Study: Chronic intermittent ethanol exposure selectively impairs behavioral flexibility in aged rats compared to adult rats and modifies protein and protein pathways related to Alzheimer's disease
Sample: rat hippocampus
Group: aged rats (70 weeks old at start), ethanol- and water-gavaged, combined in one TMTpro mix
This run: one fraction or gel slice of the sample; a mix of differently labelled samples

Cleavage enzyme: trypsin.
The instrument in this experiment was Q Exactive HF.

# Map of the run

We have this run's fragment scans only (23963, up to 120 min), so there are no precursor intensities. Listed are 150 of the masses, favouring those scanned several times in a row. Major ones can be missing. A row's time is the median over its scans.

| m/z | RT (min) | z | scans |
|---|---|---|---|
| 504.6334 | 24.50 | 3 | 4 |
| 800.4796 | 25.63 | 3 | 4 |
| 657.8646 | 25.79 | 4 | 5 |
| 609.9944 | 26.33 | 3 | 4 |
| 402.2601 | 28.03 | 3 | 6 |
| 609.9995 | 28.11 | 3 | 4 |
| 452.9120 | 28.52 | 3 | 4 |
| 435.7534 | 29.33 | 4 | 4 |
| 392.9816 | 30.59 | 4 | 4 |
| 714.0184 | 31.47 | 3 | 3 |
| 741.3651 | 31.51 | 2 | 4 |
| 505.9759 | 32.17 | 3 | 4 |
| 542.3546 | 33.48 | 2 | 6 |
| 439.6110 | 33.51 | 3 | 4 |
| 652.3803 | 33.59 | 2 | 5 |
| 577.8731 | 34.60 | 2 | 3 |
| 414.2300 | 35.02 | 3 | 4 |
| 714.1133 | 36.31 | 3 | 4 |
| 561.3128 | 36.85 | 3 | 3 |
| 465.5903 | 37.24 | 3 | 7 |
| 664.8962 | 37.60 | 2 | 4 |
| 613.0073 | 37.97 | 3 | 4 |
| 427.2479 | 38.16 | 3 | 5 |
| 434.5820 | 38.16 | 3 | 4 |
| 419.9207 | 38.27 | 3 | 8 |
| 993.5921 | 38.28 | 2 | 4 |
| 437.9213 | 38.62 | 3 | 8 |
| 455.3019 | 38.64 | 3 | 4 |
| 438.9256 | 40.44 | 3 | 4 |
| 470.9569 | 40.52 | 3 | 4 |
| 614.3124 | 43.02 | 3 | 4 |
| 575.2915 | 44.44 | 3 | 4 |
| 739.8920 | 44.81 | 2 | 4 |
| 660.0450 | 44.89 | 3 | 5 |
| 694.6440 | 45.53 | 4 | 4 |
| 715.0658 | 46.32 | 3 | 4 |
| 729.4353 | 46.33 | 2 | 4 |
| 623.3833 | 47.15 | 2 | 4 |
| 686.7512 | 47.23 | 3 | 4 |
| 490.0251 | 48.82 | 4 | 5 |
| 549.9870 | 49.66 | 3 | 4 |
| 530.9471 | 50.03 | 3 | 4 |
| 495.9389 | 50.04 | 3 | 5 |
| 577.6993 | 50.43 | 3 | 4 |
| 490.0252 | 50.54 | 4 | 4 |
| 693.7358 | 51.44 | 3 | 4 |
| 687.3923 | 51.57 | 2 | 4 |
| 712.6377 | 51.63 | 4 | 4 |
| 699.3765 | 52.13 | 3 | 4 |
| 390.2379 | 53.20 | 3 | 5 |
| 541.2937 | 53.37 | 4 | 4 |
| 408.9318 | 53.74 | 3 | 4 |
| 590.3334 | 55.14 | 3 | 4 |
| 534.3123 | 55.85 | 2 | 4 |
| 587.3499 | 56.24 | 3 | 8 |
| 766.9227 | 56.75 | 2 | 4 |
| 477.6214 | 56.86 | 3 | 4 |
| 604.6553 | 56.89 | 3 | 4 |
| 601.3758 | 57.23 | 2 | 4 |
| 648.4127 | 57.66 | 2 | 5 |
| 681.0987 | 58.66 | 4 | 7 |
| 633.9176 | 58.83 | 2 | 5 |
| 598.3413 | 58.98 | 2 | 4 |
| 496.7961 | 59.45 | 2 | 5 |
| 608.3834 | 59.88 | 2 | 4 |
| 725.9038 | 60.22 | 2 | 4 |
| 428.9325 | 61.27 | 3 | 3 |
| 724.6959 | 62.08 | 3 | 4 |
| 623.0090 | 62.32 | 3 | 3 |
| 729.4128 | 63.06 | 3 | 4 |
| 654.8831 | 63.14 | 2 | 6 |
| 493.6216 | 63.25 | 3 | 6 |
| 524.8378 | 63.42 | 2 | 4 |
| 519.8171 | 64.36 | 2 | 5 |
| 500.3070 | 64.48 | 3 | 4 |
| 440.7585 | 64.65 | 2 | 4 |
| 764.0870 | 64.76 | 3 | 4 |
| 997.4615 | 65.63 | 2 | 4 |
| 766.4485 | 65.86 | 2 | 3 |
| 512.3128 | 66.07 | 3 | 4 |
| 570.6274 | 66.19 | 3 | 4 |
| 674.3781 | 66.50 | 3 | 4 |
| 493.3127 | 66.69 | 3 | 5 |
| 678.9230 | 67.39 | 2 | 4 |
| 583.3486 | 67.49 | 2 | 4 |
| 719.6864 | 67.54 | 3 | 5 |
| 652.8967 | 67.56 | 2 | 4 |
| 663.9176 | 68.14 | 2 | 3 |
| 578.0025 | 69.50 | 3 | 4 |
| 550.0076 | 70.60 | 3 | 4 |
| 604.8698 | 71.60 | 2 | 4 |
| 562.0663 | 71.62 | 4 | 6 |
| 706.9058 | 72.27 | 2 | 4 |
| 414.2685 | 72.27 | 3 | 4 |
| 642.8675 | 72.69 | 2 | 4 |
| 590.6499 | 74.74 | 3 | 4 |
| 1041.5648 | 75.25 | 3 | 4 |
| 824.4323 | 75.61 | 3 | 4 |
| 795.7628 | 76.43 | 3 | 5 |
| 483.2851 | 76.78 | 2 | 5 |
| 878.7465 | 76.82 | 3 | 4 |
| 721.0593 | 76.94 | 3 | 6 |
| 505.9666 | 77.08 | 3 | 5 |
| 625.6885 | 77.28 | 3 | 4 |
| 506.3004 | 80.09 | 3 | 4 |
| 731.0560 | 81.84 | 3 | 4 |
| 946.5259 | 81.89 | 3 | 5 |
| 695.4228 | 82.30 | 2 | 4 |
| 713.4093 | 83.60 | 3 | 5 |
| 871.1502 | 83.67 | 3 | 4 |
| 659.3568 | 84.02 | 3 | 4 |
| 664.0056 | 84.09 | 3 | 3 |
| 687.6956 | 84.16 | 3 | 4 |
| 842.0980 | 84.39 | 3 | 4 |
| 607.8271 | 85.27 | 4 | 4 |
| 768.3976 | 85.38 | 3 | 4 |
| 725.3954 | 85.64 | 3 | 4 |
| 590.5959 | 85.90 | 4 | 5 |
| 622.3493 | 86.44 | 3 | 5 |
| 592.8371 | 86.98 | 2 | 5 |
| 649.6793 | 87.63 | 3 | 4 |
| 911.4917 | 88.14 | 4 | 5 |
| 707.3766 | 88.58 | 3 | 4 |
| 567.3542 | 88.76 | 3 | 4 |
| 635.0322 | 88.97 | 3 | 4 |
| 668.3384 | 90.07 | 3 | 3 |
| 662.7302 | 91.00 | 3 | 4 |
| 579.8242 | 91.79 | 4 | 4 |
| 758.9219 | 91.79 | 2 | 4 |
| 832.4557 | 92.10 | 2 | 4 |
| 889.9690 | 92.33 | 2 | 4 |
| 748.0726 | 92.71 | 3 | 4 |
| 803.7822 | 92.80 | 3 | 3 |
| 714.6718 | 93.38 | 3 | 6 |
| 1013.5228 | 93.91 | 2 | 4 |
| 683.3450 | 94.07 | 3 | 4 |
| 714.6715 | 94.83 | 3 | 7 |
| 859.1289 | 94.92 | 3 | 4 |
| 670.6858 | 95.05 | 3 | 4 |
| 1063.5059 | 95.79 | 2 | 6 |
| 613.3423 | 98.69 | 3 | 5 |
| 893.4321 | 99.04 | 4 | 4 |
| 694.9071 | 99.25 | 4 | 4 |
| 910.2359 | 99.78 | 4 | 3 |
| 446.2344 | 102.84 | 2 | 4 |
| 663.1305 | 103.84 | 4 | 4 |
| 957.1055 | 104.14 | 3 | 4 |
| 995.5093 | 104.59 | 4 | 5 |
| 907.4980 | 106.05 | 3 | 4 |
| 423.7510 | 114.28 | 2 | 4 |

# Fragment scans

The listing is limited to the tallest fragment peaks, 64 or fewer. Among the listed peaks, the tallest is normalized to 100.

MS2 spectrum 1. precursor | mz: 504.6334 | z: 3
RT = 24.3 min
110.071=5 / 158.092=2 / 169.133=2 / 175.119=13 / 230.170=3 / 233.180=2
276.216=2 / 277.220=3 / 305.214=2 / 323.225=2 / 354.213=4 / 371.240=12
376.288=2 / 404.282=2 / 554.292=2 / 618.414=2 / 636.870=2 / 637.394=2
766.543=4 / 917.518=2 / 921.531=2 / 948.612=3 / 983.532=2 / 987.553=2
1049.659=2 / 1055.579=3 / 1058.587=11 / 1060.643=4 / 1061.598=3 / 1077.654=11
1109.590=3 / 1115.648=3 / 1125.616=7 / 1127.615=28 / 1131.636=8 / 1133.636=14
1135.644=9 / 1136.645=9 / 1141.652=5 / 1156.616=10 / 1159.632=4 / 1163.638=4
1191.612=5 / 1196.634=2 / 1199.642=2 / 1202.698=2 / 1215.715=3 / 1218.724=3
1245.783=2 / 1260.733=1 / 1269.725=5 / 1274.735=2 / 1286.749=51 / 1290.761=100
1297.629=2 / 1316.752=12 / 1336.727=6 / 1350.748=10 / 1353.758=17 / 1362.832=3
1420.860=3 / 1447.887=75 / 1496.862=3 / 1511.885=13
Fragment assignments: 175.12 [y1], 371.24 [y3], 1060.64 [y6], 1141.65 [b4], 158.09 [y1-NH3], 354.21 [y3-NH3], 948.61 [b3-CH4SO], 1077.65 [b4-CH4SO], 1511.89 [prec], 305.21 [cleaved tag]
Assignment: (tmtpro)-M(ox)K(tmtpro)QEPVR
Posterior probability: 90%
Other candidates: none

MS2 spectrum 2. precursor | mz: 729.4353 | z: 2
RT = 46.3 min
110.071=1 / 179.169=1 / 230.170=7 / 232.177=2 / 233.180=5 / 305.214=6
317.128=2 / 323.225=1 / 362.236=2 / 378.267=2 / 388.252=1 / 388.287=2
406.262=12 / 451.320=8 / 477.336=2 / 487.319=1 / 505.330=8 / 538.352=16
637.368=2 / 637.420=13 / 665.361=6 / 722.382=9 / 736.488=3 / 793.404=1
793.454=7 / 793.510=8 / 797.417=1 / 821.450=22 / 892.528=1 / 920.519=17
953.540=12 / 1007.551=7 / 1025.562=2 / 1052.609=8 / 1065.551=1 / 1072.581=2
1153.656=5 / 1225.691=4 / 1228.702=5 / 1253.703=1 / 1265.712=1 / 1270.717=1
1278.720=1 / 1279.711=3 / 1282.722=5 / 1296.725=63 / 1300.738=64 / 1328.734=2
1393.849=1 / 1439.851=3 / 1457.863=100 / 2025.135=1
Fragment assignments: 451.32 [y1], 538.35 [y2], 637.42 [y3], 736.49 [y4], 793.51 [y5], 953.54 [y6], 1052.61 [y7], 406.26 [b1], 505.33 [b2], 665.36 [b3], 722.38 [b4], 821.45 [b5], 920.52 [b6], 1007.55 [b7], 388.25 [y5-H2O++], 487.32 [b2-H2O], 378.27 [a1], 477.34 [a2], 637.37 [a3], 793.45 [a5], 892.53 [a6], 1457.86 [prec], 317.13 [internal VC(cam)G], 305.21 [cleaved tag]
Assignment: (tmtpro)-TVC(cam)GVVSK(tmtpro)
Posterior probability: 99%
Other candidates: none

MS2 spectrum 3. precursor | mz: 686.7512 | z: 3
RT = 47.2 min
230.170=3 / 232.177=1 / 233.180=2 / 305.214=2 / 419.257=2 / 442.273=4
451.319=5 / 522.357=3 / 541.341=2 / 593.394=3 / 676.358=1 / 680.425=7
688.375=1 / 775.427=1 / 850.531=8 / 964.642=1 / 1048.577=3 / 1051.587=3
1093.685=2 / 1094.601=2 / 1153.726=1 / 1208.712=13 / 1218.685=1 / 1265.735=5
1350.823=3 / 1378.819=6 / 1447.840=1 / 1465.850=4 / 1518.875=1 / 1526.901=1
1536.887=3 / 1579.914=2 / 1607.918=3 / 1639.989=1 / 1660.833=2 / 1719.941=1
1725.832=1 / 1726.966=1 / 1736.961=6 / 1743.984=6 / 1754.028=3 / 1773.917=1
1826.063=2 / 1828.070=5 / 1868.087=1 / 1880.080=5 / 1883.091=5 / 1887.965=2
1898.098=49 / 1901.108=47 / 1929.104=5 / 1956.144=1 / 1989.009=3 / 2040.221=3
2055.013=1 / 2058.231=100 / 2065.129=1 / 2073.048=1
Fragment assignments: 451.32 [y1], 522.36 [y2], 593.39 [y3], 680.43 [y4], 850.53 [y6], 1094.60 [y8], 1526.90 [y9], 1639.99 [y10], 419.26 [b1], 964.64 [b3], 1093.69 [b4], 1208.71 [b5], 1265.74 [b6], 1378.82 [b7], 1465.85 [b8], 1536.89 [b9], 1607.92 [b10], 1447.84 [b8-H2O], 1518.88 [b9-H2O], 1350.82 [a7], 2058.23 [prec], 305.21 [cleaved tag]
Assignment: (tmtpro)-NLK(tmtpro)EDGISAAK(tmtpro)
Posterior probability: 99%
Other candidates: none

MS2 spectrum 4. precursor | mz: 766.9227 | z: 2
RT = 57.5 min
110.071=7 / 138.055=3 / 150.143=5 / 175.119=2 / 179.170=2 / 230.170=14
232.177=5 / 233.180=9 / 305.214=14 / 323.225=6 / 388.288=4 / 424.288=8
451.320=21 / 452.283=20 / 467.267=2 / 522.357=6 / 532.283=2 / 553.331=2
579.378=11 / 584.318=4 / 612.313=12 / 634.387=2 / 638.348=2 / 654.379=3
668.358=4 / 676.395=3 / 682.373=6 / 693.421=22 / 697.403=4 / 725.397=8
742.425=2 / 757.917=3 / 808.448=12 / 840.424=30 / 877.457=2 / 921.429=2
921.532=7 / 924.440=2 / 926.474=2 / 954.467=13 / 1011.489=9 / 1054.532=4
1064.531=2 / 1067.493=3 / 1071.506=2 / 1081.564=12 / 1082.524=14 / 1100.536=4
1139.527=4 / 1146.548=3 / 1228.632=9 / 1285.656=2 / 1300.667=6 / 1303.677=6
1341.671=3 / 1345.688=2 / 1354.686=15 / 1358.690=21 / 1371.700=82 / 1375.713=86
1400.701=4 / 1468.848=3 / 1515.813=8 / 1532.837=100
Fragment assignments: 451.32 [y1], 522.36 [y2], 579.38 [y3], 693.42 [y4], 808.45 [y5], 921.53 [y6], 1081.56 [y7], 452.28 [b1], 612.31 [b2], 725.40 [b3], 840.42 [b4], 954.47 [b5], 1011.49 [b6], 1082.52 [b7], 676.40 [y4-NH3], 532.28 [y7-H2O++], 424.29 [a1], 584.32 [a2], 697.40 [a3], 926.47 [a5], 1054.53 [a7], 757.92 [prec-H2O++], 1532.84 [prec], 305.21 [cleaved tag]
Assignment: (tmtpro)-FC(cam)LDNGAK(tmtpro)
Posterior probability: 99%
Other candidates: none

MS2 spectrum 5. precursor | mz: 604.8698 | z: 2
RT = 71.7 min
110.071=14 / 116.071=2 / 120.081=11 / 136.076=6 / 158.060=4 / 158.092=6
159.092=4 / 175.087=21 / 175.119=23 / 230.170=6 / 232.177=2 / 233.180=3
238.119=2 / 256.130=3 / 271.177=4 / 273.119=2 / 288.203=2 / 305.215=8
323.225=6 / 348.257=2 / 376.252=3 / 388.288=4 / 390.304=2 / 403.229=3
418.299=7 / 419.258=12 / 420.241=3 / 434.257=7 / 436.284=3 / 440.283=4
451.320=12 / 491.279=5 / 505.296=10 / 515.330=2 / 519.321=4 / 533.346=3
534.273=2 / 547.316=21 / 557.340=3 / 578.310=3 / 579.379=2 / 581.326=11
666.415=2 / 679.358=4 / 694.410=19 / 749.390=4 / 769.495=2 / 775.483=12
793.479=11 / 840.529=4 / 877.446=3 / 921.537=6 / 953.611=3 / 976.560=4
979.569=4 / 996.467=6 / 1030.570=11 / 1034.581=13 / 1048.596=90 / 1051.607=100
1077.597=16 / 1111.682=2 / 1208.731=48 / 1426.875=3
Fragment assignments: 175.12 [y1], 288.20 [y2], 515.33 [y4], 775.48 [y6], 434.26 [b1], 581.33 [b2], 694.41 [b3], 793.48 [b4], 921.54 [b5], 158.09 [y1-NH3], 271.18 [y2-NH3], 666.42 [a3], 1208.73 [prec], 120.08 [imm. F], 305.22 [cleaved tag]
Assignment: (tmtpro)-EFLVQLR
Posterior probability: 99%
Other candidates: none

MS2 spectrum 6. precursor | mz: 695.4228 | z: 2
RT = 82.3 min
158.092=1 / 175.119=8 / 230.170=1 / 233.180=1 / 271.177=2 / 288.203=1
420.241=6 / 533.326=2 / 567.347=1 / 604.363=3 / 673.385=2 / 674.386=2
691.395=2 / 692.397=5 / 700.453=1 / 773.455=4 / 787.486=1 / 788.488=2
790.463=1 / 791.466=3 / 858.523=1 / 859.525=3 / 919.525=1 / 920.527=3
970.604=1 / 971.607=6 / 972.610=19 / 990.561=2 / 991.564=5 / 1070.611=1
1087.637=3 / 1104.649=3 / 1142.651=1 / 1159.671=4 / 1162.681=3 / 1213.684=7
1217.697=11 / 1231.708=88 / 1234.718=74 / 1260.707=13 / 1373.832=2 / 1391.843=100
Fragment assignments: 175.12 [y1], 288.20 [y2], 970.60 [y9], 420.24 [b1], 533.33 [b2], 604.36 [b3], 691.40 [b4], 790.46 [b5], 158.09 [y1-NH3], 271.18 [y2-NH3], 673.39 [b4-H2O]
Assignment: (tmtpro)-DLASVQALLR
Posterior probability: 90%
Other candidates: none

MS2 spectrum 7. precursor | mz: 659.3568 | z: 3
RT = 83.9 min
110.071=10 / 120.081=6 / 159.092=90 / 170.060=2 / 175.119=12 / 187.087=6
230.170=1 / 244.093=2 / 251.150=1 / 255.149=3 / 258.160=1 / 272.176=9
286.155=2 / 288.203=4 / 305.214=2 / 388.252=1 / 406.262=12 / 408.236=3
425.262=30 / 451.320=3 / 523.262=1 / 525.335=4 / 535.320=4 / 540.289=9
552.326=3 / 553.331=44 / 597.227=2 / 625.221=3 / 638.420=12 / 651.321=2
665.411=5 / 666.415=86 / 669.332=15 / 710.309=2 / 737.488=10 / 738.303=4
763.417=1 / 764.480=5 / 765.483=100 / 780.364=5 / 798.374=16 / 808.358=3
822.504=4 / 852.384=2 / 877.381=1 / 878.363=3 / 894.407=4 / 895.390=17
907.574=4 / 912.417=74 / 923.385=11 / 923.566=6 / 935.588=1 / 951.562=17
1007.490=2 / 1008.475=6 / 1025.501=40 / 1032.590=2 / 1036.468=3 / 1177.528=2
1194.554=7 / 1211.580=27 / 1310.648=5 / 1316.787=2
Fragment assignments: 175.12 [y1], 288.20 [y2], 425.26 [y3], 540.29 [y4], 669.33 [y5], 798.37 [y6], 912.42 [y7], 1025.50 [y8], 1211.58 [y9], 1310.65 [y10], 406.26 [b1], 553.33 [b2], 666.42 [b3], 765.48 [b4], 951.56 [b5], 408.24 [y3-NH3], 523.26 [y4-NH3], 651.32 [y5-H2O], 780.36 [y6-H2O], 894.41 [y7-H2O], 895.39 [y7-NH3], 1007.49 [y8-H2O], 1008.48 [y8-NH3], 1194.55 [y9-NH3], 535.32 [b2-H2O], 525.34 [a2], 638.42 [a3], 737.49 [a4], 923.57 [a5], 244.09 [internal NE], 251.15 [internal HL], 258.16 [internal VW-CO], 286.16 [internal VW], 110.07 [imm. H], 120.08 [imm. F], 159.09 [imm. W], 305.21 [cleaved tag]
Assignment: (tmtpro)-TFLVWINEEDHLR
Posterior probability: 99%
Other candidates: none

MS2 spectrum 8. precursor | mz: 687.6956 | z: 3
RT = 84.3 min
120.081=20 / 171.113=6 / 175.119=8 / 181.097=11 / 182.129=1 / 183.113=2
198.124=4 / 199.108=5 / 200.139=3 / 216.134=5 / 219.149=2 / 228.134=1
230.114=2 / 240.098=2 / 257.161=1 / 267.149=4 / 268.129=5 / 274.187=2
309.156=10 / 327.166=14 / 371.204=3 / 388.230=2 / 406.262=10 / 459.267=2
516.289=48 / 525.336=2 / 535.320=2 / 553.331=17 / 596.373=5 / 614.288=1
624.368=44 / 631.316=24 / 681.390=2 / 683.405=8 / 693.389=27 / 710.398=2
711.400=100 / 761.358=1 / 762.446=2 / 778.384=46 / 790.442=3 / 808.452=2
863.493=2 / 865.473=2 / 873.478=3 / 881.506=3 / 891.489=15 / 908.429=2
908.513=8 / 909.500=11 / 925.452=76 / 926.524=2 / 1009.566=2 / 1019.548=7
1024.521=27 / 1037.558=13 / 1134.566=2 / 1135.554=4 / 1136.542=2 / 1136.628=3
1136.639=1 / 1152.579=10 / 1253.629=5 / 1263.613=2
Fragment assignments: 175.12 [y1], 274.19 [y2], 388.23 [y3], 459.27 [y4], 516.29 [y5], 631.32 [y6], 778.38 [y7], 925.45 [y8], 1024.52 [y9], 1152.58 [y10], 1253.63 [y11], 406.26 [b1], 553.33 [b2], 624.37 [b3], 711.40 [b4], 808.45 [b5], 909.50 [b6], 1037.56 [b7], 1136.63 [b8], 257.16 [y2-NH3], 371.20 [y3-NH3], 614.29 [y6-NH3], 761.36 [y7-NH3], 908.43 [y8-NH3], 1134.57 [y10-H2O], 1135.55 [y10-NH3], 535.32 [b2-H2O], 693.39 [b4-H2O], 790.44 [b5-H2O], 891.49 [b6-H2O], 1019.55 [b7-H2O], 525.34 [a2], 596.37 [a3], 683.41 [a4], 881.51 [a6], 1009.57 [a7], 171.11 [internal PT-CO], 181.10 [internal PT-H2O], 199.11 [internal PT], 200.14 [internal QV-CO], 228.13 [internal QV], 230.11 [internal TQ], 309.16 [internal PTQ-H2O], 327.17 [internal PTQ], 120.08 [imm. F]
Assignment: (tmtpro)-TFASPTQVFFDGANVR
Posterior probability: 99%
Other candidates: none

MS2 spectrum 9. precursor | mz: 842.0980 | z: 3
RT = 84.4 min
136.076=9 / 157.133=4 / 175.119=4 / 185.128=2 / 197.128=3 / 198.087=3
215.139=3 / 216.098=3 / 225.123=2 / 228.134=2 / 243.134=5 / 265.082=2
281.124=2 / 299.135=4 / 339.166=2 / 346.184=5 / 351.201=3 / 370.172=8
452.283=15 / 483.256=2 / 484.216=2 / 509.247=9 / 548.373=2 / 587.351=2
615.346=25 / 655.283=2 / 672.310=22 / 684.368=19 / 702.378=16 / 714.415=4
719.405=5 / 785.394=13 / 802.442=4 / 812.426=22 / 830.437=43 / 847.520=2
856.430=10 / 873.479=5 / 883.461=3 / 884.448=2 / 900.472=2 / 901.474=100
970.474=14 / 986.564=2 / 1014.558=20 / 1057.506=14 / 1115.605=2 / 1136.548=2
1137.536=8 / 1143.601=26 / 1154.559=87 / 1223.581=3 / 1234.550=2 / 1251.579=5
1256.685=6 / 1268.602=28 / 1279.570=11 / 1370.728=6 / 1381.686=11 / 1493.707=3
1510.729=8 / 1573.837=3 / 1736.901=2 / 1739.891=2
Fragment assignments: 175.12 [y1], 346.18 [y3], 509.25 [y4], 672.31 [y5], 785.39 [y6], 856.43 [y7], 970.47 [y8], 1057.51 [y9], 1154.56 [y10], 1268.60 [y11], 1381.69 [y12], 1510.73 [y13], 452.28 [b1], 615.35 [b2], 702.38 [b3], 830.44 [b4], 901.47 [b5], 1014.56 [b6], 1143.60 [b7], 1256.69 [b8], 1370.73 [b9], 1739.89 [b13], 655.28 [y5-NH3], 1136.55 [y10-H2O], 1137.54 [y10-NH3], 1251.58 [y11-NH3], 1493.71 [y13-NH3], 684.37 [b3-H2O], 883.46 [b5-H2O], 884.45 [b5-NH3], 587.35 [a2], 802.44 [a4], 873.48 [a5], 986.56 [a6], 1115.61 [a7], 157.13 [internal AI-CO], 185.13 [internal AI], 198.09 [internal SQ-H2O], 215.14 [internal IE-CO], 216.10 [internal SQ], 225.12 [internal IE-H2O], 228.13 [internal LN], 243.13 [internal IE], 281.12 [internal NPS-H2O], 299.14 [internal NPS], 370.17 [internal PSNA], 483.26 [internal PSNAI], 136.08 [imm. Y]
Assignment: (tmtpro)-FYSQAIELNPSNAIYYGNR
Posterior probability: 99%
Other candidates: none

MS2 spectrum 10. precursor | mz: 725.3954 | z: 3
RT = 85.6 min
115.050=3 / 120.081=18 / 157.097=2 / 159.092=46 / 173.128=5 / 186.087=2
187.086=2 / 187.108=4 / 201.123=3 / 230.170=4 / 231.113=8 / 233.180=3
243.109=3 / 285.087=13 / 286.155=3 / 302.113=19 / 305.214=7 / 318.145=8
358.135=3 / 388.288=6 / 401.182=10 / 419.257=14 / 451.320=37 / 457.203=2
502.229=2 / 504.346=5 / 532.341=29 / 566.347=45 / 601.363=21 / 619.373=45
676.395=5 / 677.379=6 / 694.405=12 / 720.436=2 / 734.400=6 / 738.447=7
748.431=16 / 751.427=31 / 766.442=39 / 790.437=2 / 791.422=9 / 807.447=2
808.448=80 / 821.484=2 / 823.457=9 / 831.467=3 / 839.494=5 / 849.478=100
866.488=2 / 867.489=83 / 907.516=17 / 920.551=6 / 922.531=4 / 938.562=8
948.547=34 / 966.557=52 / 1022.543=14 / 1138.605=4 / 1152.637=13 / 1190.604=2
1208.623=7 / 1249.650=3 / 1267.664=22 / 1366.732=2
Fragment assignments: 451.32 [y1], 566.35 [y2], 694.41 [y3], 751.43 [y4], 808.45 [y5], 907.52 [y6], 1022.54 [y7], 1208.62 [y8], 419.26 [b1], 532.34 [b2], 619.37 [b3], 766.44 [b4], 867.49 [b5], 966.56 [b6], 1152.64 [b7], 1267.66 [b8], 1366.73 [b9], 676.40 [y3-H2O], 677.38 [y3-NH3], 734.40 [y4-NH3], 790.44 [y5-H2O], 791.42 [y5-NH3], 1190.60 [y8-H2O], 601.36 [b3-H2O], 748.43 [b4-H2O], 849.48 [b5-H2O], 948.55 [b6-H2O], 1249.65 [b8-H2O], 504.35 [a2], 738.45 [a4], 839.49 [a5], 938.56 [a6], 115.05 [internal GG], 157.10 [internal VG], 173.13 [internal IS-CO], 186.09 [internal GQ], 201.12 [internal IS], 243.11 [internal GGQ], 286.16 [internal VW], 302.11 [internal WD], 358.14 [internal GGQD], 401.18 [internal VWD], 502.23 [internal TVWD], 120.08 [imm. F], 159.09 [imm. W], 305.21 [cleaved tag]
Assignment: (tmtpro)-NISFTVWDVGGQDK(tmtpro)
Posterior probability: 99%
Other candidates: none

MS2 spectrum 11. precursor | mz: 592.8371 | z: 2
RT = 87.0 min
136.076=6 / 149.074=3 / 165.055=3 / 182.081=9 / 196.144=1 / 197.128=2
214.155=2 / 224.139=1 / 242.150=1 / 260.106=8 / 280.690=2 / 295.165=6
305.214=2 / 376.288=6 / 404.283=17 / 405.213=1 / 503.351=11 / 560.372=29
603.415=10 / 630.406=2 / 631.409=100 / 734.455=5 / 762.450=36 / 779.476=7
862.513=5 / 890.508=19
Fragment assignments: 182.08 [y1], 295.17 [y2], 404.28 [b1], 503.35 [b2], 560.37 [b3], 631.41 [b4], 762.45 [b5], 890.51 [b6], 405.21 [y3-H2O], 376.29 [a1], 603.42 [a4], 734.46 [a5], 862.51 [a6], 214.16 [internal QL-CO], 242.15 [internal QL], 260.11 [internal MQ], 136.08 [imm. Y], 305.21 [cleaved tag]
Assignment: (tmtpro)-VVGAMQLY
Posterior probability: 99%
Other candidates: none

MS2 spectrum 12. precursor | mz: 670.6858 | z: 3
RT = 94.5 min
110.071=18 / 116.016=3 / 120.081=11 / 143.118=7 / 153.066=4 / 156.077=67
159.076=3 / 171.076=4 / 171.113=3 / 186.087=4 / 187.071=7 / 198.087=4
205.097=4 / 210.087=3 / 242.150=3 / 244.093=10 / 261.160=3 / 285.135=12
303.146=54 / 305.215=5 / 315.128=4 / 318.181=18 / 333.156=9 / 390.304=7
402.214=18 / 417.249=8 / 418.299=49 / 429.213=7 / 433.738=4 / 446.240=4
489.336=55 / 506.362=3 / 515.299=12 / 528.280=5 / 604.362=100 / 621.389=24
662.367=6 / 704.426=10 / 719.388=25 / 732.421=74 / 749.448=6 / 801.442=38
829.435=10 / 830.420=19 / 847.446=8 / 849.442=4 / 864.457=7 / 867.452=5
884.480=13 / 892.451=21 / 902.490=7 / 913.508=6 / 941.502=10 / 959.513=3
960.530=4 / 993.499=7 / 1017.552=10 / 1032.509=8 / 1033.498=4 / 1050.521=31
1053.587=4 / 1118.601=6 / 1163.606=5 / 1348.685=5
Fragment assignments: 156.08 [y1], 303.15 [y2], 402.21 [y3], 515.30 [y4], 662.37 [y5], 719.39 [y6], 847.45 [y7], 960.53 [y8], 1017.55 [y9], 1118.60 [y10], 418.30 [b1], 489.34 [b2], 604.36 [b3], 732.42 [b4], 892.45 [b5], 993.50 [b6], 1050.52 [b7], 1163.61 [b8], 1348.69 [b10], 285.14 [y2-H2O], 830.42 [y7-NH3], 1032.51 [b7-H2O], 1033.50 [b7-NH3], 390.30 [a1], 704.43 [a4], 864.46 [a5], 143.12 [internal GL-CO], 159.08 [internal TG], 171.11 [internal GL], 186.09 [internal QG], 187.07 [internal AD], 205.10 [internal GF], 242.15 [internal LQ], 244.09 [internal DQ], 261.16 [internal FL], 315.13 [internal ADQ], 318.18 [internal GFL], 333.16 [internal QGF], 417.25 [internal GFLV], 446.24 [internal LQGF], 110.07 [imm. H], 120.08 [imm. F], 305.22 [cleaved tag]
Assignment: (tmtpro)-LADQC(cam)TGLQGFLVFH
Posterior probability: 99%
Other candidates: none

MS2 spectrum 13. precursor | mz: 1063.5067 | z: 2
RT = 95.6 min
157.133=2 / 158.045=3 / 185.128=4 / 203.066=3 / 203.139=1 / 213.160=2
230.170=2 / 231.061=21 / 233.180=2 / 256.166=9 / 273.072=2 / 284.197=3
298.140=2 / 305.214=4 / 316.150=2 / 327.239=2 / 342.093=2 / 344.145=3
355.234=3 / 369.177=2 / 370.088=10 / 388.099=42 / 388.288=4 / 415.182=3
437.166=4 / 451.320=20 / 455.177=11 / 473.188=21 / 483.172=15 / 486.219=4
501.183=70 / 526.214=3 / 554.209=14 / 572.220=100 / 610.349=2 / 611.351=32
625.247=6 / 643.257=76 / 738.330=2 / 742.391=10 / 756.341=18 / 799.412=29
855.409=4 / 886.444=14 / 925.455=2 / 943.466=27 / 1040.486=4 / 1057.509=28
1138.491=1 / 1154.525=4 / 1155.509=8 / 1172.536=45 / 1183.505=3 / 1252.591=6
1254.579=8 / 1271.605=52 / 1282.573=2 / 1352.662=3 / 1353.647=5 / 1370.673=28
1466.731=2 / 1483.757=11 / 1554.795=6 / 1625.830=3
Fragment assignments: 451.32 [y1], 611.35 [y2], 742.39 [y3], 799.41 [y4], 886.44 [y5], 943.47 [y6], 1057.51 [y7], 1172.54 [y8], 1271.61 [y9], 1370.67 [y10], 1483.76 [y11], 1554.80 [y12], 1625.83 [y13], 158.05 [b1], 273.07 [b2], 388.10 [b3], 501.18 [b4], 572.22 [b5], 643.26 [b6], 756.34 [b7], 855.41 [b8], 925.46 [y6-H2O], 1040.49 [y7-NH3], 1154.53 [y8-H2O], 1155.51 [y8-NH3], 1254.58 [y9-NH3], 1352.66 [y10-H2O], 1353.65 [y10-NH3], 1466.73 [y11-NH3], 370.09 [b3-H2O], 483.17 [b4-H2O], 554.21 [b5-H2O], 625.25 [b6-H2O], 738.33 [b7-H2O], 473.19 [a4], 157.13 [internal IA-CO], 185.13 [internal IA], 203.07 [internal DD-CO], 213.16 [internal LV], 231.06 [internal DD], 256.17 [internal IAA], 284.20 [internal ALV], 344.15 [internal DDI], 355.23 [internal AALV], 415.18 [internal DDIA], 305.21 [cleaved tag]
Assignment: (ac)-DDDIAALVVDNGSGMC(cam)K(tmtpro)
Posterior probability: 99%
Other candidates: none

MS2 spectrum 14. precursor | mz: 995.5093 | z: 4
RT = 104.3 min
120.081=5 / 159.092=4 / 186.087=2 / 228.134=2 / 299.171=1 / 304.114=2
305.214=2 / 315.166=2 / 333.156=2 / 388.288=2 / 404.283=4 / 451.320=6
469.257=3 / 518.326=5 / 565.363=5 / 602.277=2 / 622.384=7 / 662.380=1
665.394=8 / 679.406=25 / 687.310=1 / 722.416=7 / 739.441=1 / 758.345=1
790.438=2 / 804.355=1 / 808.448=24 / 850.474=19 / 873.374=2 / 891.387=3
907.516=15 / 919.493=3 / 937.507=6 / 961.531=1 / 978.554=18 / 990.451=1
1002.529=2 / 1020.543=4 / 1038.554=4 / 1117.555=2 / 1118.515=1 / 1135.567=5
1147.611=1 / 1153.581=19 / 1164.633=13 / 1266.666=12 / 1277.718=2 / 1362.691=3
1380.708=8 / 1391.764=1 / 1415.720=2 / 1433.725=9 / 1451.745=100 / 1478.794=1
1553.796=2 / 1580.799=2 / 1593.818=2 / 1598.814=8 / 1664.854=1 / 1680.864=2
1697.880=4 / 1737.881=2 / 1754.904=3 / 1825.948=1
Fragment assignments: 451.32 [y1], 565.36 [y2], 622.38 [y3], 679.41 [y4], 808.45 [y5], 907.52 [y6], 978.55 [y7], 1164.63 [y8], 1277.72 [y9], 1391.76 [y10], 1478.79 [y11], 1593.82 [y12], 1664.85 [y13], 404.28 [b1], 518.33 [b2], 665.39 [b3], 722.42 [b4], 850.47 [b5], 937.51 [b6], 1038.55 [b7], 1153.58 [b8], 1266.67 [b9], 1380.71 [b10], 1451.75 [b11], 1598.81 [b12], 1697.88 [b13], 1754.90 [b14], 1825.95 [b15], 662.38 [y4-NH3], 790.44 [y5-H2O], 961.53 [y7-NH3], 1147.61 [y8-NH3], 919.49 [b6-H2O], 1020.54 [b7-H2O], 1135.57 [b8-H2O], 1362.69 [b10-H2O], 1433.73 [b11-H2O], 1580.80 [b12-H2O], 1680.86 [b13-NH3], 1737.88 [b14-NH3], 186.09 [internal GQ], 228.13 [internal LN], 299.17 [internal LNA], 304.11 [internal STD], 315.17 [internal SNL], 333.16 [internal FGQ], 120.08 [imm. F], 159.09 [imm. W], 305.21 [cleaved tag]
Assignment: (tmtpro)-VNFGQSTDLNAFVGAVSMTAADSNLWAVEGGNK(tmtpro)
Posterior probability: 99%
Other candidates: none

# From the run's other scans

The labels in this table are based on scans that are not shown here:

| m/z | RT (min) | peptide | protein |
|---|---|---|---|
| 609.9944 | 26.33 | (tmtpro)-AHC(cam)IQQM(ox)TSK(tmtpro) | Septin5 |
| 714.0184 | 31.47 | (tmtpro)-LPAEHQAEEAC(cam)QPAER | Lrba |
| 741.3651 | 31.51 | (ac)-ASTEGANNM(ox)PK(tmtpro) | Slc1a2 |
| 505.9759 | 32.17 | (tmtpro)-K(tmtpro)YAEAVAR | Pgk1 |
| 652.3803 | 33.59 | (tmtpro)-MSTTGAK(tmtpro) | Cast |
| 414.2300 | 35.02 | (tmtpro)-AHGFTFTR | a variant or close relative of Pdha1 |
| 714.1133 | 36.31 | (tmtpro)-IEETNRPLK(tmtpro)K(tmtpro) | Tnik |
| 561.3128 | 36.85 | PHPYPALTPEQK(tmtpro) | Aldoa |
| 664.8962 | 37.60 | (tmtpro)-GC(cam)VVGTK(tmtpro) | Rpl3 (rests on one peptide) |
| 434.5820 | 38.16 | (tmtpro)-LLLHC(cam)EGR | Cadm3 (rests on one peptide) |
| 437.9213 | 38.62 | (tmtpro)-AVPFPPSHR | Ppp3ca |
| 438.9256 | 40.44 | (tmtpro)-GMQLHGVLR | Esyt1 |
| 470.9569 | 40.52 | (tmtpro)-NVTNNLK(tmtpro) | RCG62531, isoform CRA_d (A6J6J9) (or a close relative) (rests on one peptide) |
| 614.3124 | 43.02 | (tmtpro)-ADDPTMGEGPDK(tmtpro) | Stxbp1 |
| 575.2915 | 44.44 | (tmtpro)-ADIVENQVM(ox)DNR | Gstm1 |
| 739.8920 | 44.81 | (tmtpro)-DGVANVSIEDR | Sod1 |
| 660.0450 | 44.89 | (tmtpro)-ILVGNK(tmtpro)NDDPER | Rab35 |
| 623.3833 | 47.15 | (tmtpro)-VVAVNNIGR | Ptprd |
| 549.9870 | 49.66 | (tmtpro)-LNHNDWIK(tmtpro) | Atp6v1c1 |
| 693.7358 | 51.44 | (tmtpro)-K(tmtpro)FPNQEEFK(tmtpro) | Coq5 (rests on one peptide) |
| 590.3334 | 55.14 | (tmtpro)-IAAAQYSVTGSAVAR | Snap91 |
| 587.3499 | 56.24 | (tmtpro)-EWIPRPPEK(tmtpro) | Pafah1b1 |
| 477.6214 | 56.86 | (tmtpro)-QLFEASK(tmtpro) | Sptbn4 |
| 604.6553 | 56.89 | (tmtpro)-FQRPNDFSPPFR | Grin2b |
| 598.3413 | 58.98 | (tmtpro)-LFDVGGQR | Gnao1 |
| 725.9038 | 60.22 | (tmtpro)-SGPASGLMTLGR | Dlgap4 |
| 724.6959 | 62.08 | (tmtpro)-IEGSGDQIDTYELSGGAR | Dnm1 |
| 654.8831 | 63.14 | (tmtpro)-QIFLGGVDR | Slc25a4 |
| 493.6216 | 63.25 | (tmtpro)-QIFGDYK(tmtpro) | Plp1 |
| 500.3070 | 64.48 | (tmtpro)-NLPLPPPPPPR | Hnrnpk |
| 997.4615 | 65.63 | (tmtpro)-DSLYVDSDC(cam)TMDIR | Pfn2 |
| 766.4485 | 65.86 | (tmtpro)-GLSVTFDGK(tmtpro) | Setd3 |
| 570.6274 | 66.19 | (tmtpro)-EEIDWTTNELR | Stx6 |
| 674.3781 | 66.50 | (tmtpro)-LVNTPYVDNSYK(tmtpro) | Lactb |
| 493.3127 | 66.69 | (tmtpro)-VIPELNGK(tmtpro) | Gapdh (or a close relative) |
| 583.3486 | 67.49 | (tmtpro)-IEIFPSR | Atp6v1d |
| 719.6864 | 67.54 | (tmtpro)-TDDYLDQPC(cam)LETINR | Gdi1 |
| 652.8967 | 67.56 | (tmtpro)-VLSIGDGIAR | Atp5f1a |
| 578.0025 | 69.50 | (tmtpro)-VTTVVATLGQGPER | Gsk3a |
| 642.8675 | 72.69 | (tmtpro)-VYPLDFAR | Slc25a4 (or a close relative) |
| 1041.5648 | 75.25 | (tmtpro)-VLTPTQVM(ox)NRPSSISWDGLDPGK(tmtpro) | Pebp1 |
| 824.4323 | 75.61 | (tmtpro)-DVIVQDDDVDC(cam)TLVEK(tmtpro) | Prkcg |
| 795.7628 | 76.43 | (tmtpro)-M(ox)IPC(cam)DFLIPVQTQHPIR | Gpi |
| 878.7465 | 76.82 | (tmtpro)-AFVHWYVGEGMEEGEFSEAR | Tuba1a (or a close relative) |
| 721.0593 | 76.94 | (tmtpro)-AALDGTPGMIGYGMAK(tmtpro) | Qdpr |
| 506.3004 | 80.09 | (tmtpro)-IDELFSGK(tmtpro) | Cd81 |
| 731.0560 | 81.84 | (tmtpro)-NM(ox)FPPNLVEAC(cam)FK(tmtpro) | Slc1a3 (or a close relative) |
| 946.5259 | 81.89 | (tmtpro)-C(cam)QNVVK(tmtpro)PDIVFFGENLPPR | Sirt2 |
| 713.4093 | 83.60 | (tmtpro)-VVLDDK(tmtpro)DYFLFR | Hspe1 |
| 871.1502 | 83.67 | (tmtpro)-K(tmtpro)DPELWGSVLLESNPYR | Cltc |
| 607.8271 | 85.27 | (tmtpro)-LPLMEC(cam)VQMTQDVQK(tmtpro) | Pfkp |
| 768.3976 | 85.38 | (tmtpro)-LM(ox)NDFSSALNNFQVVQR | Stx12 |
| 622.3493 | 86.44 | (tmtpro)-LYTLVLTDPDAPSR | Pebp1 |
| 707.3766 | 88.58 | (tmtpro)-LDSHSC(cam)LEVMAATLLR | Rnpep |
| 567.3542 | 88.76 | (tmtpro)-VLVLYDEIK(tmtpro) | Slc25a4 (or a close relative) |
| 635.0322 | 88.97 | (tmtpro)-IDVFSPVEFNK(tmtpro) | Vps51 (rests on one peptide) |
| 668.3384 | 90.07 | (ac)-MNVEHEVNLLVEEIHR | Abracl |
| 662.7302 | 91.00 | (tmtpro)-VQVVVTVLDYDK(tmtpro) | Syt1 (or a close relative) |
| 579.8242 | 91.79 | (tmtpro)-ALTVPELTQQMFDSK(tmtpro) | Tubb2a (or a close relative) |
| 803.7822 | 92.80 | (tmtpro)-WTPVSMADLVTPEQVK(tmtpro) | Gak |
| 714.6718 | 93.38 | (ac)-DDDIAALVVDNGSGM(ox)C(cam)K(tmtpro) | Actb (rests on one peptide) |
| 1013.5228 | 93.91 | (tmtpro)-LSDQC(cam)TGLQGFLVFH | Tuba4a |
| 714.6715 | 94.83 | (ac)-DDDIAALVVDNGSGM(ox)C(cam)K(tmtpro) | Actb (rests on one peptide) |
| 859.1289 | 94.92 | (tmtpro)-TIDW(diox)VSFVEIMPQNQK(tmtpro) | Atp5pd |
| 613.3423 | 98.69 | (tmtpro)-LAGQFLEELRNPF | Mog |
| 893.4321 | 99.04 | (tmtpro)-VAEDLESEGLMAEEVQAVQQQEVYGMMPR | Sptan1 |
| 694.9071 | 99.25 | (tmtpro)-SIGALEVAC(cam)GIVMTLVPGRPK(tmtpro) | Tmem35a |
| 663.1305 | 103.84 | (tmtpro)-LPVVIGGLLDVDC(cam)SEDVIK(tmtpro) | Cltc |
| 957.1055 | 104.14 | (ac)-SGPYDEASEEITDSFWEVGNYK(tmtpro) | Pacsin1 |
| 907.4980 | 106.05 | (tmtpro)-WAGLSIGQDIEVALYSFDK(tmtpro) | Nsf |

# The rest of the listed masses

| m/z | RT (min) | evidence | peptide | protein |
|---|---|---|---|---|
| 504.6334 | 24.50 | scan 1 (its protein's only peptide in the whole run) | (tmtpro)-M(ox)K(tmtpro)QEPVR | Rhob (rests on one peptide) |
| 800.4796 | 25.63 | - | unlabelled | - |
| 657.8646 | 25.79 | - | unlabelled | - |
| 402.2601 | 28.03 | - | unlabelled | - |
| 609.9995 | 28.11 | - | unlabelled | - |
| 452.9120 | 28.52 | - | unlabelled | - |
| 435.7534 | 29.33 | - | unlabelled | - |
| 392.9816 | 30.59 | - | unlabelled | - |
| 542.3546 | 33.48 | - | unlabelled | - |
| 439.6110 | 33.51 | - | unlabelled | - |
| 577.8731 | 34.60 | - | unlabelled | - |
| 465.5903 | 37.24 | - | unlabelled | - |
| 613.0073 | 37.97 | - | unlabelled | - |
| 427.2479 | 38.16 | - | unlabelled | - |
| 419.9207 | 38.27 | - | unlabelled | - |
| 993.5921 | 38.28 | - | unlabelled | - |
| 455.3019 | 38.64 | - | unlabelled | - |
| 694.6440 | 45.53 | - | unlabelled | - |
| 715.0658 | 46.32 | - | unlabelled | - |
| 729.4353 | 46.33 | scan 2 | (tmtpro)-TVC(cam)GVVSK(tmtpro) | Hk1 |
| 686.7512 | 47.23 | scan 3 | (tmtpro)-NLK(tmtpro)EDGISAAK(tmtpro) | Gnao1 |
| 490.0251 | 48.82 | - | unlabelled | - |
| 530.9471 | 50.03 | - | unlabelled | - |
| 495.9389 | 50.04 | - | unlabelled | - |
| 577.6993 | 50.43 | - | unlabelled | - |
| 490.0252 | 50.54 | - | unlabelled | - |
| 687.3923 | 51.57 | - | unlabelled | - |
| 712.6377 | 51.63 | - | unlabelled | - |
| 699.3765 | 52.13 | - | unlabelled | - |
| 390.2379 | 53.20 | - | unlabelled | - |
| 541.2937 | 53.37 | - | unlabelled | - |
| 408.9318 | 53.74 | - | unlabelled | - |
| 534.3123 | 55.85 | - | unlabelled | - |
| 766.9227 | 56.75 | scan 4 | (tmtpro)-FC(cam)LDNGAK(tmtpro) | Pgk1 |
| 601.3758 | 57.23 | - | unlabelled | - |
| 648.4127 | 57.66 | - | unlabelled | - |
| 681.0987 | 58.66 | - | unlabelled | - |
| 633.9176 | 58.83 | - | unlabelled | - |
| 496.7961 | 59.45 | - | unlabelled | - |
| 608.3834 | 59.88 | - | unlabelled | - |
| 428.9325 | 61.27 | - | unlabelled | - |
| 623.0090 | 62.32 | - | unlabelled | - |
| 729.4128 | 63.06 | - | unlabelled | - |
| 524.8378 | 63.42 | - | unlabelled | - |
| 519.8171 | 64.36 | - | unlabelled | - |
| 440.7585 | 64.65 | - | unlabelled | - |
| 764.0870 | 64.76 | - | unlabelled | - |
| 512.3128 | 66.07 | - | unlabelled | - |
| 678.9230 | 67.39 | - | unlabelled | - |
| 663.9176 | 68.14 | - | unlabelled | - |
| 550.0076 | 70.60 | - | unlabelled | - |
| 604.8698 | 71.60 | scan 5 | (tmtpro)-EFLVQLR | Trim9 |
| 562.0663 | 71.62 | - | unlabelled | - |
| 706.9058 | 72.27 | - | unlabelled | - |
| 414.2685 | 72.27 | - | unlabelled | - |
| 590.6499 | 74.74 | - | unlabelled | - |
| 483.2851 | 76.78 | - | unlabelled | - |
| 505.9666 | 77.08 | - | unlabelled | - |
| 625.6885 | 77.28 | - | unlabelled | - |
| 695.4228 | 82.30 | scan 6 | (tmtpro)-DLASVQALLR | Sptan1 |
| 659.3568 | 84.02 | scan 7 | (tmtpro)-TFLVWINEEDHLR | Ckb |
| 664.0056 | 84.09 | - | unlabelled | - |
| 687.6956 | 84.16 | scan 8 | (tmtpro)-TFASPTQVFFDGANVR | Atp5f1d |
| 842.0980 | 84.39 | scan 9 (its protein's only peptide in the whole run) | (tmtpro)-FYSQAIELNPSNAIYYGNR | Ppp5c (rests on one peptide) |
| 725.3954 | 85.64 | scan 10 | (tmtpro)-NISFTVWDVGGQDK(tmtpro) | Arf3 (or a close relative) |
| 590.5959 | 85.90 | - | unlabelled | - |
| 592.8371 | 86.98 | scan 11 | (tmtpro)-VVGAMQLY | Cltc |
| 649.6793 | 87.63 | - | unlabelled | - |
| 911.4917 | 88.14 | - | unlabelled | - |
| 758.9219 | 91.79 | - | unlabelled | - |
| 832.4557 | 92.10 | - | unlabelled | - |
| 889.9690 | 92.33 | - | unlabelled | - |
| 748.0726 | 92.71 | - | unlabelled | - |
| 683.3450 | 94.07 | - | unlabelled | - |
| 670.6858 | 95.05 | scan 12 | (tmtpro)-LADQC(cam)TGLQGFLVFH | Tuba1a (or a close relative) |
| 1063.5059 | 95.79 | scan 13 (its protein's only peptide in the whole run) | (ac)-DDDIAALVVDNGSGMC(cam)K(tmtpro) | Actb (rests on one peptide) |
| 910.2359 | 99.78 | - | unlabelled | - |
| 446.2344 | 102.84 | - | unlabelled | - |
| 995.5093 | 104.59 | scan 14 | (tmtpro)-VNFGQSTDLNAFVGAVSMTAADSNLWAVEGGNK(tmtpro) | Pcyox1 |
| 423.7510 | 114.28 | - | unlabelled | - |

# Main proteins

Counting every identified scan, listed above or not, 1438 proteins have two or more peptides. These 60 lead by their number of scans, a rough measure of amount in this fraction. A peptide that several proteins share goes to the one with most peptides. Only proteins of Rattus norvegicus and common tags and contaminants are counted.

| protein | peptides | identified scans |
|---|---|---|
| Tubulin alpha-1A chain (Tuba1a, P68370) (or a close relative) | 22 | 78 |
| Tubulin beta-4B chain (Tubb4b, Q6P9T8) | 18 | 78 |
| Sodium/potassium-transporting ATPase subunit alpha-3 (Atp1a3, P06687) | 18 | 56 |
| Spectrin alpha chain, non-erythrocytic 1 (Sptan1, P16086) | 28 | 53 |
| Glyceraldehyde-3-phosphate dehydrogenase (Gapdh, P04797) | 18 | 46 |
| Cytoplasmic dynein 1 heavy chain 1 (Dync1h1, P38650) | 29 | 45 |
| Clathrin heavy chain 1 (Cltc, P11442) | 25 | 45 |
| Heat shock cognate 71 kDa protein (Hspa8, P63018) | 15 | 39 |
| Tubulin beta-2A chain (Tubb2a, P85108) | 2 | 37 |
| ATP synthase F(1) complex catalytic subunit beta, mitochondrial (Atp5f1b, P10719) | 13 | 36 |
| Syntaxin-binding protein 1 (Stxbp1, P61765) | 11 | 36 |
| Spectrin beta chain (Sptbn1, A6JQC5) | 24 | 35 |
| ATP synthase F(1) complex subunit alpha, mitochondrial (Atp5f1a, P15999) | 18 | 33 |
| Hemoglobin subunit beta-1 (Hbb, P02091) | 8 | 32 |
| Actin, cytoplasmic 2 (Actg1, P63259) | 15 | 31 |
| Vesicle-fusing ATPase (Nsf, Q9QUL6) | 19 | 29 |
| Dynamin-1 (Dnm1, P21575) | 15 | 29 |
| Phosphoglycerate kinase 1 (Pgk1, P16617) | 14 | 27 |
| Synapsin-1 (Syn1, P09951) | 10 | 27 |
| Plectin (Plec, P30427) | 18 | 25 |
| Microtubule-associated protein 1A (Map1a, P34926) | 18 | 24 |
| Microtubule-associated protein 2 (Map2, P15146) | 16 | 23 |
| Fructose-bisphosphate aldolase A (Aldoa, P05065) | 11 | 23 |
| Hexokinase-1 (Hk1, P05708) | 10 | 23 |
| Protein bassoon (Bsn, O88778) | 14 | 22 |
| Ankyrin 2 (Ank2, A0A0G2KAS9) | 17 | 21 |
| ATP-dependent 6-phosphofructokinase, platelet type (Pfkp, P47860) | 11 | 21 |
| Triosephosphate isomerase (Tpi1, P48500) | 8 | 21 |
| Myelin proteolipid protein (Plp1, P60203) | 8 | 21 |
| Microtubule-actin cross-linking factor 1 (Macf1, D3ZHV2) | 15 | 20 |
| Brevican core protein (Bcan, P55068) | 13 | 20 |
| 60 kDa heat shock protein, mitochondrial (Hspd1, P63039) | 12 | 20 |
| ADP/ATP translocase 1 (Slc25a4, Q05962) | 12 | 20 |
| Creatine kinase B-type (Ckb, P07335) | 11 | 20 |
| Glucose-6-phosphate isomerase (Gpi, Q6P6V0) | 11 | 20 |
| Excitatory amino acid transporter 2 (Slc1a2, P31596) | 10 | 20 |
| Synaptotagmin-1 (Syt1, P21707) | 9 | 20 |
| Phosphatidylethanolamine-binding protein 1 (Pebp1, P31044) | 6 | 20 |
| Microtubule-associated protein 1B (Map1b, P15205) | 14 | 19 |
| Tripeptidyl-peptidase 2 (Tpp2, Q64560) | 11 | 19 |
| Protein phosphatase 3 catalytic subunit alpha (Ppp3ca, P63329) | 8 | 19 |
| Pyruvate dehydrogenase E1 component subunit alpha, somatic form, mitochondrial (Pdha1, P26284) | 8 | 19 |
| Synapsin-2 (Syn2, Q63537) | 6 | 19 |
| Spectrin beta chain, non-erythrocytic 2 (Sptbn2, Q9QWN8) | 14 | 18 |
| Malate dehydrogenase, cytoplasmic (Mdh1, O88989) | 12 | 18 |
| Protein kinase C and casein kinase substrate in neurons protein 1 (Pacsin1, Q9Z0W5) | 10 | 18 |
| Cytoplasmic FMR1-interacting protein (Cyfip2, A0A0G2JT63) | 9 | 18 |
| Solute carrier family 12 member 5 (Slc12a5, Q63633) | 6 | 18 |
| Rab GDP dissociation inhibitor alpha (Gdi1, P50398) | 5 | 18 |
| Trypsin (P00761, Sus scrofa), a common contaminant | 4 | 18 |
| Myosin-10 (Myh10, Q9JLT0) | 13 | 17 |
| Ubiquitin-like modifier-activating enzyme 1 (Uba1, Q5U300) | 13 | 17 |
| Neural cell adhesion molecule 1 (Ncam1, P13596) | 9 | 17 |
| Aspartate aminotransferase, mitochondrial (Got2, P00507) | 8 | 17 |
| NAD-dependent protein deacetylase sirtuin-2 (Sirt2, Q5RJQ4) | 4 | 17 |
| Dihydropteridine reductase (Qdpr, P11348) | 3 | 17 |
| Microtubule-associated protein tau (Mapt, P19332) | 13 | 16 |
| AP-2 complex subunit beta (Ap2b1, P62944) | 13 | 16 |
| Glycogen phosphorylase, brain form (Pygb, P53534) | 11 | 16 |
| Aconitate hydratase, mitochondrial (Aco2, Q9ER34) | 9 | 16 |